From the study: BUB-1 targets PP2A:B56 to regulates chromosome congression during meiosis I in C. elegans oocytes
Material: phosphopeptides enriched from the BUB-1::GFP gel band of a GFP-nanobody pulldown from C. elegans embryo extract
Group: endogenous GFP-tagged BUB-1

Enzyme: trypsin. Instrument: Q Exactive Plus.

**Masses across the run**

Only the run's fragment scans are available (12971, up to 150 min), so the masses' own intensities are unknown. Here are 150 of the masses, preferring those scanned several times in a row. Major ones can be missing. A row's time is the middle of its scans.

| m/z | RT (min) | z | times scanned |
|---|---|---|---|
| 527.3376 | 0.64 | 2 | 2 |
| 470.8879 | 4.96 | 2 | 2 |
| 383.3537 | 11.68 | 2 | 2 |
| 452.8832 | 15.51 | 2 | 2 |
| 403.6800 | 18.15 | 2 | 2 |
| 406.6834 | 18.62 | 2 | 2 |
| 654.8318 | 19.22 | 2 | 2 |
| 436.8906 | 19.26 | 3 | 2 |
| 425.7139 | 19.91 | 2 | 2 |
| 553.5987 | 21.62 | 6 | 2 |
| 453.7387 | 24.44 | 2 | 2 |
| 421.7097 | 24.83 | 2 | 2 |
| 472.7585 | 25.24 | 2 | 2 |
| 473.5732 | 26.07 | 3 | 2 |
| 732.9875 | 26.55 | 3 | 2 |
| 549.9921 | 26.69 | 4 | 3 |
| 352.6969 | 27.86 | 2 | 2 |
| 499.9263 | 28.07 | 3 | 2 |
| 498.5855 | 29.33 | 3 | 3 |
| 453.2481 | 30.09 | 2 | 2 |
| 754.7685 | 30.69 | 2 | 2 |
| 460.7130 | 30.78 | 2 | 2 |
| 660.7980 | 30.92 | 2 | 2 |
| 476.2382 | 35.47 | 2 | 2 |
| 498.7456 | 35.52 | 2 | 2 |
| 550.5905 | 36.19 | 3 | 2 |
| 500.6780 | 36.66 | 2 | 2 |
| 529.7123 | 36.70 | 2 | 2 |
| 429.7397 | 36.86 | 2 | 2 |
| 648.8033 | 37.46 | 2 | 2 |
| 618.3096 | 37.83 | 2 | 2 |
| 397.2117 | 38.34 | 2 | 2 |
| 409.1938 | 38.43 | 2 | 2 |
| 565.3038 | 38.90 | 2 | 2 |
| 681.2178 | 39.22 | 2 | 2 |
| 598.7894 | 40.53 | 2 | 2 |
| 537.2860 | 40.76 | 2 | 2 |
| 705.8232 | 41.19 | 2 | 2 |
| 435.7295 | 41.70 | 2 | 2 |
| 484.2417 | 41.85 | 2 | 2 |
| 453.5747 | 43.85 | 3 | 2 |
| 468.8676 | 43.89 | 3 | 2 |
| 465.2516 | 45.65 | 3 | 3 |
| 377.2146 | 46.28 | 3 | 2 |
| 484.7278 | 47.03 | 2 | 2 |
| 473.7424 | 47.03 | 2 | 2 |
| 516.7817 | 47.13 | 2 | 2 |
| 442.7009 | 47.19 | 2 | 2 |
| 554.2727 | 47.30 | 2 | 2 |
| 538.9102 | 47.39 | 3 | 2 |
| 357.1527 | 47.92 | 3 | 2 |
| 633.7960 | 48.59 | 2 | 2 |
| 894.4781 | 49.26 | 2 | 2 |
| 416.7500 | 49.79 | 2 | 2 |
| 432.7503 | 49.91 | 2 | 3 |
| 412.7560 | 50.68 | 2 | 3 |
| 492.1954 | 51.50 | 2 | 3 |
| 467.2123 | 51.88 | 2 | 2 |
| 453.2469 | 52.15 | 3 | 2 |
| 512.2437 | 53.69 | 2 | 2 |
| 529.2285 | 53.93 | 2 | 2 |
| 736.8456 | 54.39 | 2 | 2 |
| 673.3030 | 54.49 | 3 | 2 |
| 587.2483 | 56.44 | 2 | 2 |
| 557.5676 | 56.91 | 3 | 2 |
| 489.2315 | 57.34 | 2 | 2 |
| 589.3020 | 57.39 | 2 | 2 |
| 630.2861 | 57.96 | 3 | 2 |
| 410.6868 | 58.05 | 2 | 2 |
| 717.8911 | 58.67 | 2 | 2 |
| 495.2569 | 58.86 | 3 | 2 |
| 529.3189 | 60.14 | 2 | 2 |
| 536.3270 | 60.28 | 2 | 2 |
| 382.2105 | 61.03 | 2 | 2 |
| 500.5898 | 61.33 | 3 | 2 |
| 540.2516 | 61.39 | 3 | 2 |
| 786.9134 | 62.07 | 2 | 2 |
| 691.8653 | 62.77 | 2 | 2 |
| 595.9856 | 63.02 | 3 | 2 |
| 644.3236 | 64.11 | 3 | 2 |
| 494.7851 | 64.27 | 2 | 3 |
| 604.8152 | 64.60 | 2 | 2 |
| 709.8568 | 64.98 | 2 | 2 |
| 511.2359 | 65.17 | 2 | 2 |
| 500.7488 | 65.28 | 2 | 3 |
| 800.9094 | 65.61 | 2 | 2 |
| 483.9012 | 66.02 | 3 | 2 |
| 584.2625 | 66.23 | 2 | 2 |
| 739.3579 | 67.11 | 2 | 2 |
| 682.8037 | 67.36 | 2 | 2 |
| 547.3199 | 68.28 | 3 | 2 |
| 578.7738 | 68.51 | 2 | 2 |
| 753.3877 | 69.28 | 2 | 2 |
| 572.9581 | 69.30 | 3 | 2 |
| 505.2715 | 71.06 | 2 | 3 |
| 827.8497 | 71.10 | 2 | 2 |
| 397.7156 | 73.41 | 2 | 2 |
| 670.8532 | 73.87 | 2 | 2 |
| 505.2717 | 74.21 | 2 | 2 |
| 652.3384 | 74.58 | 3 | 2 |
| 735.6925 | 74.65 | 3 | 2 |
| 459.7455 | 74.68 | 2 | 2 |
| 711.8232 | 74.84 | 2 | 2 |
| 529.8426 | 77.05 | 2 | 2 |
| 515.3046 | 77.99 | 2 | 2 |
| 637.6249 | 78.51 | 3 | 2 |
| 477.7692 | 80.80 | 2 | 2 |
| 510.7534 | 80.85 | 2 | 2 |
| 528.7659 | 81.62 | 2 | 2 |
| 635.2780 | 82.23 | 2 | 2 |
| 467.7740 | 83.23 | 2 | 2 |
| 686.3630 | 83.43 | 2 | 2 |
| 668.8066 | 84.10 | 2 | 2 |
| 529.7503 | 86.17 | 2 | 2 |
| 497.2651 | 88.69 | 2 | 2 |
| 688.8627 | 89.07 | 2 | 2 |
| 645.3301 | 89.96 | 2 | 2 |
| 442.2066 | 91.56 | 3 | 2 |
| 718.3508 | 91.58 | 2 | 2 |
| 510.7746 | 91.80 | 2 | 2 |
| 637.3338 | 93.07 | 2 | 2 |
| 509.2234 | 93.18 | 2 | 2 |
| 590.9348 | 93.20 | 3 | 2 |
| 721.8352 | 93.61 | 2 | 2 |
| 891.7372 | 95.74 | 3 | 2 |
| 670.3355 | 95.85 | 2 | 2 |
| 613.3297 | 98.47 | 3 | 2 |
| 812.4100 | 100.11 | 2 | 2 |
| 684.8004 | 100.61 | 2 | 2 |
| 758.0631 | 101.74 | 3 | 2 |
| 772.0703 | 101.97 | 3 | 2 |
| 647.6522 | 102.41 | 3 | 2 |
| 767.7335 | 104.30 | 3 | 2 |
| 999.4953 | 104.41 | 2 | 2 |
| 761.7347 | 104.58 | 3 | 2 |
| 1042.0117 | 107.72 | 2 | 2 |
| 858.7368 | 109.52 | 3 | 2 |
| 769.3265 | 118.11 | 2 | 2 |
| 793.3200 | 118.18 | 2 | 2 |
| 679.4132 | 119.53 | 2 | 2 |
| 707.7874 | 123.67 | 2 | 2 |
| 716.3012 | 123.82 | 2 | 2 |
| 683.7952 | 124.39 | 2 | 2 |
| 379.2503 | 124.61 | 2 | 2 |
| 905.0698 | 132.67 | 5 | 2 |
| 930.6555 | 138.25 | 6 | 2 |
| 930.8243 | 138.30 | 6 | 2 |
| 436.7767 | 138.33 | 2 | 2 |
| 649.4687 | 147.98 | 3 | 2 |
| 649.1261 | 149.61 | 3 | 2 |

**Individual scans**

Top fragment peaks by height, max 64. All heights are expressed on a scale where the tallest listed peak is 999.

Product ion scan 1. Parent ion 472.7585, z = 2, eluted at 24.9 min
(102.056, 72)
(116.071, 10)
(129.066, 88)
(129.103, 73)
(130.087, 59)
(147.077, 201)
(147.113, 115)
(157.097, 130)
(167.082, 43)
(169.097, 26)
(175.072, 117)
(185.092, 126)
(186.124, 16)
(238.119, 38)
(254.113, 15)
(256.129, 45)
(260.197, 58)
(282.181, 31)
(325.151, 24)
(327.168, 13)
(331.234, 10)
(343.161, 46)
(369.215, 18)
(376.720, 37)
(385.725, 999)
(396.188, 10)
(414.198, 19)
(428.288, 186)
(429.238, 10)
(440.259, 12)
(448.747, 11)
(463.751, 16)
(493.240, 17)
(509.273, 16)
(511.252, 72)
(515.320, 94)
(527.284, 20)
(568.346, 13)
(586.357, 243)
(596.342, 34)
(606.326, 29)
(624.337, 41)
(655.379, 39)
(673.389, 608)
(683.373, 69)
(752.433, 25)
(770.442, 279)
Match: SSPSASPALK (99%)
From: RanBP2-type domain-containing protein (npp-7, P91457)
Fragment assignments:
| m/z | ion |
|---|---|
| 147.113 | y1 |
| 260.197 | y2 |
| 331.234 | y3 |
| 428.288 | y4 |
| 515.320 | y5 |
| 586.357 | y6 |
| 673.389 | y7 |
| 770.442 | y8 |
| 385.725 | y8 2+ |
| 429.238 | y9 2+ |
| 175.072 | b2 |
| 129.103 | y1-H2O |
| 130.087 | y1-NH3 |
| 568.346 | y6-H2O |
| 655.379 | y7-H2O |
| 752.433 | y8-H2O |
| 376.720 | y8-H2O 2+ |
| 254.113 | b3-H2O |
| 147.077 | a2 |
| 463.751 | precursor-H2O 2+ |
| 157.097 | internal SP-CO |
| 167.082 | internal SP-H2O |
| 169.097 | internal PA |
| 185.092 | internal SP |
| 238.119 | internal PSA-H2O |
| 256.129 | internal PSA |
| 282.181 | internal PAL |
| 327.168 | internal ASPA |
| 343.161 | internal SPSA |
| 369.215 | internal SPAL |
| 511.252 | internal PSASPA |

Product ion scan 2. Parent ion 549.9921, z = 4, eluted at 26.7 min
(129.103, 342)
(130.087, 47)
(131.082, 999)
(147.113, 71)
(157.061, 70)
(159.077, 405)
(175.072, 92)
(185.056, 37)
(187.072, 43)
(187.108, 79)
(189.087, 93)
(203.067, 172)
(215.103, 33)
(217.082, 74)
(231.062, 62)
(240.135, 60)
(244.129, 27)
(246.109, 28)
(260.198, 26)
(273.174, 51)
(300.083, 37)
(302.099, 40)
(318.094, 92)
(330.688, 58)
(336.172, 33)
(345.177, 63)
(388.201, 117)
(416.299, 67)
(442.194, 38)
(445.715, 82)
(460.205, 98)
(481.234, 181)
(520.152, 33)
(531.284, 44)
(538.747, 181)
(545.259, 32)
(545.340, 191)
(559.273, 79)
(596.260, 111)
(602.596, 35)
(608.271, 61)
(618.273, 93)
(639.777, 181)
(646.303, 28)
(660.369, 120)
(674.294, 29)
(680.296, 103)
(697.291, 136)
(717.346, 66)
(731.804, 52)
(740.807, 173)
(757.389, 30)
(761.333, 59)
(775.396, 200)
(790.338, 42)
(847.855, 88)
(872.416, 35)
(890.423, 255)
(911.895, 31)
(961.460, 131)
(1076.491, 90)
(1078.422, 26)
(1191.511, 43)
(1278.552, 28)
Match: SASEKDVSDSDDADDDERLK (99%)
From: Mitotic checkpoint serine/threonine-protein kinase bub-1 (bub-1, Q21776)
Fragment assignments:
| m/z | ion |
|---|---|
| 147.113 | y1 |
| 260.198 | y2 |
| 416.299 | y3 |
| 545.340 | y4 |
| 273.174 | y4 2+ |
| 660.369 | y5 |
| 330.688 | y5 2+ |
| 775.396 | y6 |
| 388.201 | y6 2+ |
| 890.423 | y7 |
| 445.715 | y7 2+ |
| 961.460 | y8 |
| 481.234 | y8 2+ |
| 1076.491 | y9 |
| 538.747 | y9 2+ |
| 1191.511 | y10 |
| 596.260 | y10 2+ |
| 1278.552 | y11 |
| 639.777 | y11 2+ |
| 697.291 | y12 2+ |
| 740.807 | y13 2+ |
| 790.338 | y14 2+ |
| 847.855 | y15 2+ |
| 911.895 | y16 2+ |
| 608.271 | y16 3+ |
| 680.296 | y18 3+ |
| 159.077 | b2 |
| 246.109 | b3 |
| 618.273 | b6 |
| 717.346 | b7 |
| 460.205 | b9 2+ |
| 129.103 | y1-H2O |
| 130.087 | y1-NH3 |
| 757.389 | y6-H2O |
| 872.416 | y7-H2O |
| 731.804 | y13-H2O 2+ |
| 131.082 | a2 |
| 175.072 | internal SD-CO |
| 185.056 | internal SD-H2O |
| 187.072 | internal DA |
| 187.108 | internal VS |
| 189.087 | internal SE-CO |
| 203.067 | internal SD |
| 215.103 | internal DV |
| 217.082 | internal SE |
| 231.062 | internal DD |
| 244.129 | internal KD |
| 300.083 | internal DSD-H2O |
| 302.099 | internal DDA |
| 318.094 | internal DSD |
| 345.177 | internal SEK |

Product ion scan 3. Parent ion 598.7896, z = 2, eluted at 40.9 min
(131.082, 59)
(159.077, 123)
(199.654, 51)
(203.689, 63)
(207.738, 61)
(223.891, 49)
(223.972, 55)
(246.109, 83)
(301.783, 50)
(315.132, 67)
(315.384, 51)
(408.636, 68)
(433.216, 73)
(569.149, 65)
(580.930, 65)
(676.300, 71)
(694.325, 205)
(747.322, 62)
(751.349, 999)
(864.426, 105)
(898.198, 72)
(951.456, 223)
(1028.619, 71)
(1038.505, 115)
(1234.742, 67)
Match: SASSLGGGFGGGSR (90%)
From: Keratin, type I cytoskeletal 9 (KRT9, P35527, Homo sapiens) (or a close relative), a common contaminant
Fragment assignments:
| m/z | ion |
|---|---|
| 433.216 | y5 |
| 694.325 | y8 |
| 751.349 | y9 |
| 864.426 | y10 |
| 951.456 | y11 |
| 1038.505 | y12 |
| 159.077 | b2 |
| 246.109 | b3 |
| 315.132 | b4-H2O |
| 131.082 | a2 |

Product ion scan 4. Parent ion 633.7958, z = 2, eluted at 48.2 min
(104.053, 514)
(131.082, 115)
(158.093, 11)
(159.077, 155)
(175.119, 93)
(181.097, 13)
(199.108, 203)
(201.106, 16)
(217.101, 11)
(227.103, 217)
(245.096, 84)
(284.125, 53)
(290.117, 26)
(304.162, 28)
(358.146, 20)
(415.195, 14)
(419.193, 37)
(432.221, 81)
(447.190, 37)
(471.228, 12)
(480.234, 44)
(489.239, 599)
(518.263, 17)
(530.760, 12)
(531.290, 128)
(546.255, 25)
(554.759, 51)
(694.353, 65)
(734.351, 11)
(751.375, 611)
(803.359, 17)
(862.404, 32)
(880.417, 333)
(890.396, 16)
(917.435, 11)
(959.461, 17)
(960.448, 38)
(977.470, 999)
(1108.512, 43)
Match: SAMPEGYVQER (99%)
From: Green fluorescent protein (GFP, P42212, Aequorea victoria)
Fragment assignments:
| m/z | ion |
|---|---|
| 175.119 | y1 |
| 304.162 | y2 |
| 432.221 | y3 |
| 531.290 | y4 |
| 694.353 | y5 |
| 751.375 | y6 |
| 880.417 | y7 |
| 977.470 | y8 |
| 489.239 | y8 2+ |
| 1108.512 | y9 |
| 554.759 | y9 2+ |
| 159.077 | b2 |
| 290.117 | b3 |
| 158.093 | y1-NH3 |
| 415.195 | y3-NH3 |
| 734.351 | y6-NH3 |
| 862.404 | y7-H2O |
| 959.461 | y8-H2O |
| 960.448 | y8-NH3 |
| 480.234 | y8-H2O 2+ |
| 131.082 | a2 |
| 199.108 | internal PE-CO |
| 227.103 | internal PE |
| 284.125 | internal PEG |
| 358.146 | internal MPE |
| 447.190 | internal PEGY |
| 546.255 | internal PEGYV |
| 104.053 | immonium M |

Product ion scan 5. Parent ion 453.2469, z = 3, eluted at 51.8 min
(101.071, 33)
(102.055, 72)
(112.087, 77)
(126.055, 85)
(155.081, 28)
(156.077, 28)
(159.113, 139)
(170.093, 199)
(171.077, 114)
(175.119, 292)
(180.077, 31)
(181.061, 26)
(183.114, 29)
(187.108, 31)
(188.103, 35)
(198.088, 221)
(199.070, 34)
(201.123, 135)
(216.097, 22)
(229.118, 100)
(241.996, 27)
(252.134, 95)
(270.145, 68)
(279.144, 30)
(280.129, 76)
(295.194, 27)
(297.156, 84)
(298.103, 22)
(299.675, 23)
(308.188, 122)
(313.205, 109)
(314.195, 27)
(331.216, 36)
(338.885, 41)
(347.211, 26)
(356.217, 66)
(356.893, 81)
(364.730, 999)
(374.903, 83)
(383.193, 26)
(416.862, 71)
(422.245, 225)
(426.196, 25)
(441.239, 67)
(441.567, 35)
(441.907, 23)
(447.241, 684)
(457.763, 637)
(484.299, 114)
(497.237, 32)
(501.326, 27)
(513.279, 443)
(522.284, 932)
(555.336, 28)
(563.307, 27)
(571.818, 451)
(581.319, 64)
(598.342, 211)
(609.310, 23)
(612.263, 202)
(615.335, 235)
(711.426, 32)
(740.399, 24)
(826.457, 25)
Match: QSVEADINGLRR (99%)
From: Keratin, type I cytoskeletal 10 (KRT10, P13645, Homo sapiens) (or a close relative), a common contaminant
Fragment assignments:
| m/z | ion |
|---|---|
| 175.119 | y1 |
| 501.326 | y4 |
| 308.188 | y5 2+ |
| 364.730 | y6 2+ |
| 422.245 | y7 2+ |
| 457.763 | y8 2+ |
| 522.284 | y9 2+ |
| 571.818 | y10 2+ |
| 615.335 | y11 2+ |
| 216.097 | b2 |
| 314.195 | y2-NH3 |
| 484.299 | y4-NH3 |
| 598.342 | y5-NH3 |
| 299.675 | y5-NH3 2+ |
| 711.426 | y6-NH3 |
| 356.217 | y6-NH3 2+ |
| 826.457 | y7-NH3 |
| 513.279 | y9-H2O 2+ |
| 563.307 | y10-NH3 2+ |
| 198.088 | b2-H2O |
| 199.070 | b2-NH3 |
| 297.156 | b3-H2O |
| 426.196 | b4-H2O |
| 497.237 | b5-H2O |
| 612.263 | b6-H2O |
| 101.071 | a1 |
| 188.103 | a2 |
| 447.241 | precursor-H2O 3+ |
| 159.113 | internal SV-CO |
| 187.108 | internal SV |
| 201.123 | internal VE-CO |
| 229.118 | internal VE |
| 102.055 | immonium E |
| 112.087 | immonium R-NH3 |

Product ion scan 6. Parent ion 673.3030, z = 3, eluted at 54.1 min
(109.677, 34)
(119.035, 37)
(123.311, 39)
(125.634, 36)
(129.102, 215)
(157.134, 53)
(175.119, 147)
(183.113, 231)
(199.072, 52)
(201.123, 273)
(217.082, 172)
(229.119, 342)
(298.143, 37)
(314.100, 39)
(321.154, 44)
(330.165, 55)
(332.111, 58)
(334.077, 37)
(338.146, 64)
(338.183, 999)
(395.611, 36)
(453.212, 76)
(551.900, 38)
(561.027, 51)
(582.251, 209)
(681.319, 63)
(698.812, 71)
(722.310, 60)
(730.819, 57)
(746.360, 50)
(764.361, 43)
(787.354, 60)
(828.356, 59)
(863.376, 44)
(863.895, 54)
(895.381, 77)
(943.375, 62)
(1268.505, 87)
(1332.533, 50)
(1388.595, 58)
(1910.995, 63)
Match: LDSELKNM(+15.99)QDM(+15.99)VEDYR (99%)
From: Keratin, type II cytoskeletal 1 (KRT1, P04264, Homo sapiens) (or a close relative), a common contaminant
Fragment assignments:
| m/z | ion |
|---|---|
| 175.119 | y1 |
| 338.183 | y2 |
| 453.212 | y3 |
| 582.251 | y4 |
| 681.319 | y5 |
| 828.356 | y6 |
| 943.375 | y7 |
| 1332.533 | y10 |
| 730.819 | y11 2+ |
| 787.354 | y12 2+ |
| 895.381 | y14 2+ |
| 229.119 | b2 |
| 321.154 | y2-NH3 |
| 764.361 | y6-CH4SO |
| 698.812 | y11-CH4SO 2+ |
| 722.310 | y11-NH3 2+ |
| 298.143 | b3-H2O |
| 201.123 | a2 |
| 199.072 | internal SE-H2O |
| 217.082 | internal SE |
| 314.100 | internal DSE-H2O |
| 330.165 | internal SEL |
| 332.111 | internal DSE |

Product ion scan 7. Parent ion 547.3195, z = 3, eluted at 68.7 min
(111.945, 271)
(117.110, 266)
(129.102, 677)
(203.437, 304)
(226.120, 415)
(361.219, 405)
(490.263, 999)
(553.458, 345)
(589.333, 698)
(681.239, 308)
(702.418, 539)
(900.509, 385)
Match: KVPQVSTPTLVEVSR (90%)
From: Albumin (ALB, P02769, Bos taurus), a common contaminant
Fragment assignments:
| m/z | ion |
|---|---|
| 361.219 | y3 |
| 490.263 | y4 |
| 589.333 | y5 |
| 702.418 | y6 |
| 900.509 | y8 |
| 226.120 | internal PQ |

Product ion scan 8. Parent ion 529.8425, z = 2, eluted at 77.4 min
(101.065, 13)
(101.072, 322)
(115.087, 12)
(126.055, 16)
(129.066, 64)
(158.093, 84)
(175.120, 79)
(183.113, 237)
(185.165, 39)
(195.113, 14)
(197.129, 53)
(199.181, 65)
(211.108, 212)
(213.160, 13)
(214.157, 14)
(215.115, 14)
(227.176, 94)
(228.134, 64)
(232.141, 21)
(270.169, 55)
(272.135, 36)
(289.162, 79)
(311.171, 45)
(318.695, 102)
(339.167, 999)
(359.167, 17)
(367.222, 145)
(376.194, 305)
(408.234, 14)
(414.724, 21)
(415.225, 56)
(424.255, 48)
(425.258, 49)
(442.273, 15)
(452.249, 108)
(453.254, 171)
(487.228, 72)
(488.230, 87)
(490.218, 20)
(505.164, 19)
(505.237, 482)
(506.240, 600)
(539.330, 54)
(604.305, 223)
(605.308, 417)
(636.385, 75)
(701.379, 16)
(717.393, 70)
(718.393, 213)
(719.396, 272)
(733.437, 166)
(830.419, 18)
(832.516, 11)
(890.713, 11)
Match: LLVPPPPVAR (99%)
From: Coatomer subunit alpha (copa-1, Q9N4H7)
Fragment assignments:
| m/z | ion |
|---|---|
| 175.120 | y1 |
| 442.273 | y4 |
| 539.330 | y5 |
| 270.169 | y5 2+ |
| 636.385 | y6 |
| 318.695 | y6 2+ |
| 733.437 | y7 |
| 367.222 | y7 2+ |
| 227.176 | b2 |
| 158.093 | y1-NH3 |
| 199.181 | a2 |

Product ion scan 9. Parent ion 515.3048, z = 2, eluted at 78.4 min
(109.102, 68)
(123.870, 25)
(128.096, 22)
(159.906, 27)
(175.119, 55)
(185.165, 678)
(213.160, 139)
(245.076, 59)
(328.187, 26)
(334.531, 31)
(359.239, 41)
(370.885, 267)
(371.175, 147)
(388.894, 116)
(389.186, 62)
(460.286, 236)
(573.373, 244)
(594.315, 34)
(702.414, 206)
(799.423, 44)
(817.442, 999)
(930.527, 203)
Match: VLDELTLAR (99%)
From: Keratin, type I cytoskeletal 14 (KRT14, P02533, Homo sapiens) (or a close relative), a common contaminant
Fragment assignments:
| m/z | ion |
|---|---|
| 175.119 | y1 |
| 359.239 | y3 |
| 460.286 | y4 |
| 573.373 | y5 |
| 702.414 | y6 |
| 817.442 | y7 |
| 930.527 | y8 |
| 213.160 | b2 |
| 328.187 | b3 |
| 799.423 | y7-H2O |
| 185.165 | a2 |
| 245.076 | internal DE |

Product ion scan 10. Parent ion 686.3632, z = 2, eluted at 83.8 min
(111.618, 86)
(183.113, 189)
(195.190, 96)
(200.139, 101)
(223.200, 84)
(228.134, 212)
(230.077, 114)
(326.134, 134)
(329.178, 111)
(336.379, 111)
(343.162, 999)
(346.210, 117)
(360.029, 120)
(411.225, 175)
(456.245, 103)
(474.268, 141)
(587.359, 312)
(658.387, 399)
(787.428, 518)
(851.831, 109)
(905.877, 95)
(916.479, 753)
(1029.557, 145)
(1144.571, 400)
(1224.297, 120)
Match: LNDLEEALQQAK (99%)
From: Keratin, type II cytoskeletal 2 epidermal (KRT2, P35908, Homo sapiens) (or a close relative), a common contaminant
Fragment assignments:
| m/z | ion |
|---|---|
| 346.210 | y3 |
| 474.268 | y4 |
| 587.359 | y5 |
| 658.387 | y6 |
| 787.428 | y7 |
| 916.479 | y8 |
| 1029.557 | y9 |
| 1144.571 | y10 |
| 228.134 | b2 |
| 343.162 | b3 |
| 456.245 | b4 |
| 329.178 | y3-NH3 |
| 326.134 | b3-NH3 |
| 200.139 | a2 |
| 230.077 | internal ND |

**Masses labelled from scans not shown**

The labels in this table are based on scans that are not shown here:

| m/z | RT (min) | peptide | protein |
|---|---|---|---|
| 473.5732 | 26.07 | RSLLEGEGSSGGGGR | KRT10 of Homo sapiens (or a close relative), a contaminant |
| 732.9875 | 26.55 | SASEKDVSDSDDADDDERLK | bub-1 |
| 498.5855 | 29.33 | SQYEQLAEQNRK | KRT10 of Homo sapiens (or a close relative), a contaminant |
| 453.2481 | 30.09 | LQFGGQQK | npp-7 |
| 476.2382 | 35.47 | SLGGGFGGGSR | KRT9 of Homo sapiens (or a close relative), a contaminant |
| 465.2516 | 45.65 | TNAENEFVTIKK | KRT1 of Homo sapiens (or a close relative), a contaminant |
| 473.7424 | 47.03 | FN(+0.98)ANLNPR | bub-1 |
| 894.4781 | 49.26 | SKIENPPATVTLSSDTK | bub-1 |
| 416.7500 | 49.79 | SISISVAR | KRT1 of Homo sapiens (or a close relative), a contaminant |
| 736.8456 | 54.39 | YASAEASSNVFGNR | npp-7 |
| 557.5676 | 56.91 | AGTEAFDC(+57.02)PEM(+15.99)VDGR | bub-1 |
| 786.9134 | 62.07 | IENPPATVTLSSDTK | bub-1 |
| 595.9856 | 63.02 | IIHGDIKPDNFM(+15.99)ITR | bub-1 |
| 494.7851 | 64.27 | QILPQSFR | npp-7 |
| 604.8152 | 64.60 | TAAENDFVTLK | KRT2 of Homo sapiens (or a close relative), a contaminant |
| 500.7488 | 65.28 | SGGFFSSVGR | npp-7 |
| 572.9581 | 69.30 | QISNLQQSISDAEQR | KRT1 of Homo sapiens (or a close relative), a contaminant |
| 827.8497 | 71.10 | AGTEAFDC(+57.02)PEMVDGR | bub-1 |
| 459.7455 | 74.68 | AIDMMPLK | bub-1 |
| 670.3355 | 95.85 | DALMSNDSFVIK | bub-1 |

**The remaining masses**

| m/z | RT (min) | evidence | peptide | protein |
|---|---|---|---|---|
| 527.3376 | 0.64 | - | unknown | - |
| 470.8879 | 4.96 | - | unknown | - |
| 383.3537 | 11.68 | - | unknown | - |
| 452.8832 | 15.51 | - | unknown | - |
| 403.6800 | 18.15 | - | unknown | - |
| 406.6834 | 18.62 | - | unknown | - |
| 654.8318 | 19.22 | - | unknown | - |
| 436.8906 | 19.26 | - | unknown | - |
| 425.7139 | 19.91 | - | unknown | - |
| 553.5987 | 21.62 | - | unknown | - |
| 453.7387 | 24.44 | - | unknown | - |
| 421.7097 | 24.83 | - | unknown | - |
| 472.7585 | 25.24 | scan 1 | SSPSASPALK | npp-7 |
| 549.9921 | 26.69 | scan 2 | SASEKDVSDSDDADDDERLK | bub-1 |
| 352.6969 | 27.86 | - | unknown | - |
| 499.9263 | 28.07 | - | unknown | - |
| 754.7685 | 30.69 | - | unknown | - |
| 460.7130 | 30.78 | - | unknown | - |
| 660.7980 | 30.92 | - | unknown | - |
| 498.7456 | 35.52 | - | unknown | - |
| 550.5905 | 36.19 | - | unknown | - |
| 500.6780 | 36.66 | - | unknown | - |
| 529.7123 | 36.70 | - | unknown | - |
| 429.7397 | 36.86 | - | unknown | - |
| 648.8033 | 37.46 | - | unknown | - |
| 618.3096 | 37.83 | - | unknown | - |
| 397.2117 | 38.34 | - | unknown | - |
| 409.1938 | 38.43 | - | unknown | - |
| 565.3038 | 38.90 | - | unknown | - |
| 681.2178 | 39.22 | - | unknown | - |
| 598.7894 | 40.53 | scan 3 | SASSLGGGFGGGSR | KRT9 of Homo sapiens (or a close relative), a contaminant |
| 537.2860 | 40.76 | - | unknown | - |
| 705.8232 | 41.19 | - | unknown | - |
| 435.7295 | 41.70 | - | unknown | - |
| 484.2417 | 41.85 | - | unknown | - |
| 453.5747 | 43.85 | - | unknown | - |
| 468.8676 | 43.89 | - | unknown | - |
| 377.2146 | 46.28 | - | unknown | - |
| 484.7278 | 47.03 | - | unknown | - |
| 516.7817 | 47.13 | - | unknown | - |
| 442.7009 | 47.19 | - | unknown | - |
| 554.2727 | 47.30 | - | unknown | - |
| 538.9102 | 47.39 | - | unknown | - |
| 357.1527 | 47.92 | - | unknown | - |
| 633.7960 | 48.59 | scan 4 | SAMPEGYVQER | GFP |
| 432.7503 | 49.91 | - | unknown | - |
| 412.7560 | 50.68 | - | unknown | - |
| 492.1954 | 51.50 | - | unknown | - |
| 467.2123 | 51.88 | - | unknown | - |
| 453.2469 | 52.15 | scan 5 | QSVEADINGLRR | KRT10 of Homo sapiens (or a close relative), a contaminant |
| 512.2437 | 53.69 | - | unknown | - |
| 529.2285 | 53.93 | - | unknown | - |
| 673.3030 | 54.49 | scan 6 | LDSELKNM(+15.99)QDM(+15.99)VEDYR | KRT1 of Homo sapiens (or a close relative), a contaminant |
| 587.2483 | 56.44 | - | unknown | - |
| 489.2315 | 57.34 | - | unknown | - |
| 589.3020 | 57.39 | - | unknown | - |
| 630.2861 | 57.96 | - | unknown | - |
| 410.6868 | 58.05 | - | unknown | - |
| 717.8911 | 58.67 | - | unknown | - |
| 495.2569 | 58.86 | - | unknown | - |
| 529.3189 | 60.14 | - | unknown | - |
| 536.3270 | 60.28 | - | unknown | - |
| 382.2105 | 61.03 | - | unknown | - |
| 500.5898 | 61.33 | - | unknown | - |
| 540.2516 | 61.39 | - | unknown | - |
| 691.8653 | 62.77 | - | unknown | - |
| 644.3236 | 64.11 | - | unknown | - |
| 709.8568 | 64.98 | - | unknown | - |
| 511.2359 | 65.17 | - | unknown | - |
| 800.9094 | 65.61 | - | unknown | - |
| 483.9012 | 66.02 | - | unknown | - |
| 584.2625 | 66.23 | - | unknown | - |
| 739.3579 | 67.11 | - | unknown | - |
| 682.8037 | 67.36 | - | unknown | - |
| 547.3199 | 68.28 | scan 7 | KVPQVSTPTLVEVSR | ALB of Bos taurus, a contaminant |
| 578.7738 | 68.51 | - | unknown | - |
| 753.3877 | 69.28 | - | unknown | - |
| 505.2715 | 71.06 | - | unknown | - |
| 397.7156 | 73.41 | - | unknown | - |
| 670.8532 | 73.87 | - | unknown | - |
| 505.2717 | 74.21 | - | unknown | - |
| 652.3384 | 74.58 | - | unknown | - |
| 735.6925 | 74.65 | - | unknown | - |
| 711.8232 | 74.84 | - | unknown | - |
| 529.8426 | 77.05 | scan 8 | LLVPPPPVAR | copa-1 |
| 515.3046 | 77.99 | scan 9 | VLDELTLAR | KRT14 of Homo sapiens (or a close relative), a contaminant |
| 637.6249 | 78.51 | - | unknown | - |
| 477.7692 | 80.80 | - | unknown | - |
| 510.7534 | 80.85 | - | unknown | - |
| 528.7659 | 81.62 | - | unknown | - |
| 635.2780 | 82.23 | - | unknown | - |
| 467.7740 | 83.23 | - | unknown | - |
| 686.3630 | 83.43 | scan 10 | LNDLEEALQQAK | KRT2 of Homo sapiens (or a close relative), a contaminant |
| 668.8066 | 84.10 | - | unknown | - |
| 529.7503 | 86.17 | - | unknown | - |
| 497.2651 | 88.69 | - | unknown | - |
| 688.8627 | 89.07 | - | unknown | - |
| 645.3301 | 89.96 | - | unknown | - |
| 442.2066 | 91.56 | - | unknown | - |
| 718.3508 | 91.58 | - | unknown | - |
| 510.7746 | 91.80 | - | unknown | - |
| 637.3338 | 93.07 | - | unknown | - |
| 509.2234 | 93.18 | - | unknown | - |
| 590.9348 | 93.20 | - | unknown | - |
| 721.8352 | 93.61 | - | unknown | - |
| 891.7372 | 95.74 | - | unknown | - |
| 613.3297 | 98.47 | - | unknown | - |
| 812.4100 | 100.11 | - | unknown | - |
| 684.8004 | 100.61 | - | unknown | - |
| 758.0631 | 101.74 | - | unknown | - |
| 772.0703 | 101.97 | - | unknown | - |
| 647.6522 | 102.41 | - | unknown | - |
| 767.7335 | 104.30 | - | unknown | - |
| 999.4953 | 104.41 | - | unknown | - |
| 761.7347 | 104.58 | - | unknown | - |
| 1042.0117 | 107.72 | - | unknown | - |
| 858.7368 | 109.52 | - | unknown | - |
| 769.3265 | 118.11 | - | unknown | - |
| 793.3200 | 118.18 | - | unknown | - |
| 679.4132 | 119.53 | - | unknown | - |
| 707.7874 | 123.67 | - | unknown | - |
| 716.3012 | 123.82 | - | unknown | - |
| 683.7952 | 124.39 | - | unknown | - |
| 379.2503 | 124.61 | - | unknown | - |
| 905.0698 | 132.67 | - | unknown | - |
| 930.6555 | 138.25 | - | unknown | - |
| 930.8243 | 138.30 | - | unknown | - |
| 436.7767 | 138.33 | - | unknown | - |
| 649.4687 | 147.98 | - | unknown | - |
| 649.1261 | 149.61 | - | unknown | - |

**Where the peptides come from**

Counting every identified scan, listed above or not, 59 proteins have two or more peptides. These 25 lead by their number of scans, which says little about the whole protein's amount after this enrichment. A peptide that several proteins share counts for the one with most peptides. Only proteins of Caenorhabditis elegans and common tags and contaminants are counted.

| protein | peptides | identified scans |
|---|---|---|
| Mitotic checkpoint serine/threonine-protein kinase bub-1 (bub-1, Q21776) | 73 | 323 |
| Keratin, type II cytoskeletal 1 (KRT1, P04264, Homo sapiens), a common contaminant | 41 | 118 |
| Trypsin (P00761, Sus scrofa), a common contaminant | 7 | 115 |
| Keratin, type I cytoskeletal 10 (KRT10, P13645, Homo sapiens), a common contaminant | 28 | 84 |
| Keratin, type I cytoskeletal 9 (KRT9, P35527, Homo sapiens), a common contaminant | 20 | 84 |
| RanBP2-type domain-containing protein (npp-7, P91457) | 36 | 58 |
| Green fluorescent protein (GFP, P42212, Aequorea victoria) | 10 | 54 |
| Keratin, type II cytoskeletal 2 epidermal (KRT2, P35908, Homo sapiens), a common contaminant | 27 | 38 |
| Protein transport protein sec-16A.1 (sec-16A.1, P34643) | 25 | 32 |
| BAT2 N-terminal domain-containing protein (CELE_F52G3.1, Q9GZI0) | 15 | 18 |
| Keratin, type II cytoskeletal 5 (KRT5, P13647, Homo sapiens), a common contaminant | 16 | 17 |
| Rho-GAP domain-containing protein (rga-4, A0A0K3AW57) | 16 | 16 |
| Flocculation protein FLO11-like (CELE_ZK154.5, Q94314) | 15 | 15 |
| PDZ domain-containing protein (afd-1, M1ZJY5) | 15 | 15 |
| GEX Interacting protein (gei-6, O16310) | 13 | 13 |
| Pharyngeal muscle protein 2 (phm-2, O62203) | 12 | 13 |
| THO complex subunit 2 (CELE_T21B10.3, Q22624) | 12 | 12 |
| Albumin (ALB, P02769, Bos taurus), a common contaminant | 11 | 12 |
| Probable phosphorylase b kinase regulatory subunit alpha (C14B9.8, P34335) | 11 | 11 |
| Coatomer subunit alpha (copa-1, Q9N4H7) | 10 | 11 |
| Keratin, type I cytoskeletal 14 (KRT14, P02533, Homo sapiens), a common contaminant | 9 | 11 |
| Anillin-like protein 1 (ani-1, Q9XTT4) | 9 | 9 |
| K Homology domain-containing protein (vgln-1, Q17832) | 8 | 8 |
| Vitellogenin-1 (vit-1, P55155) (or a close relative) | 7 | 8 |
| Hornerin (HRNR, Q86YZ3, Homo sapiens), a common contaminant | 7 | 8 |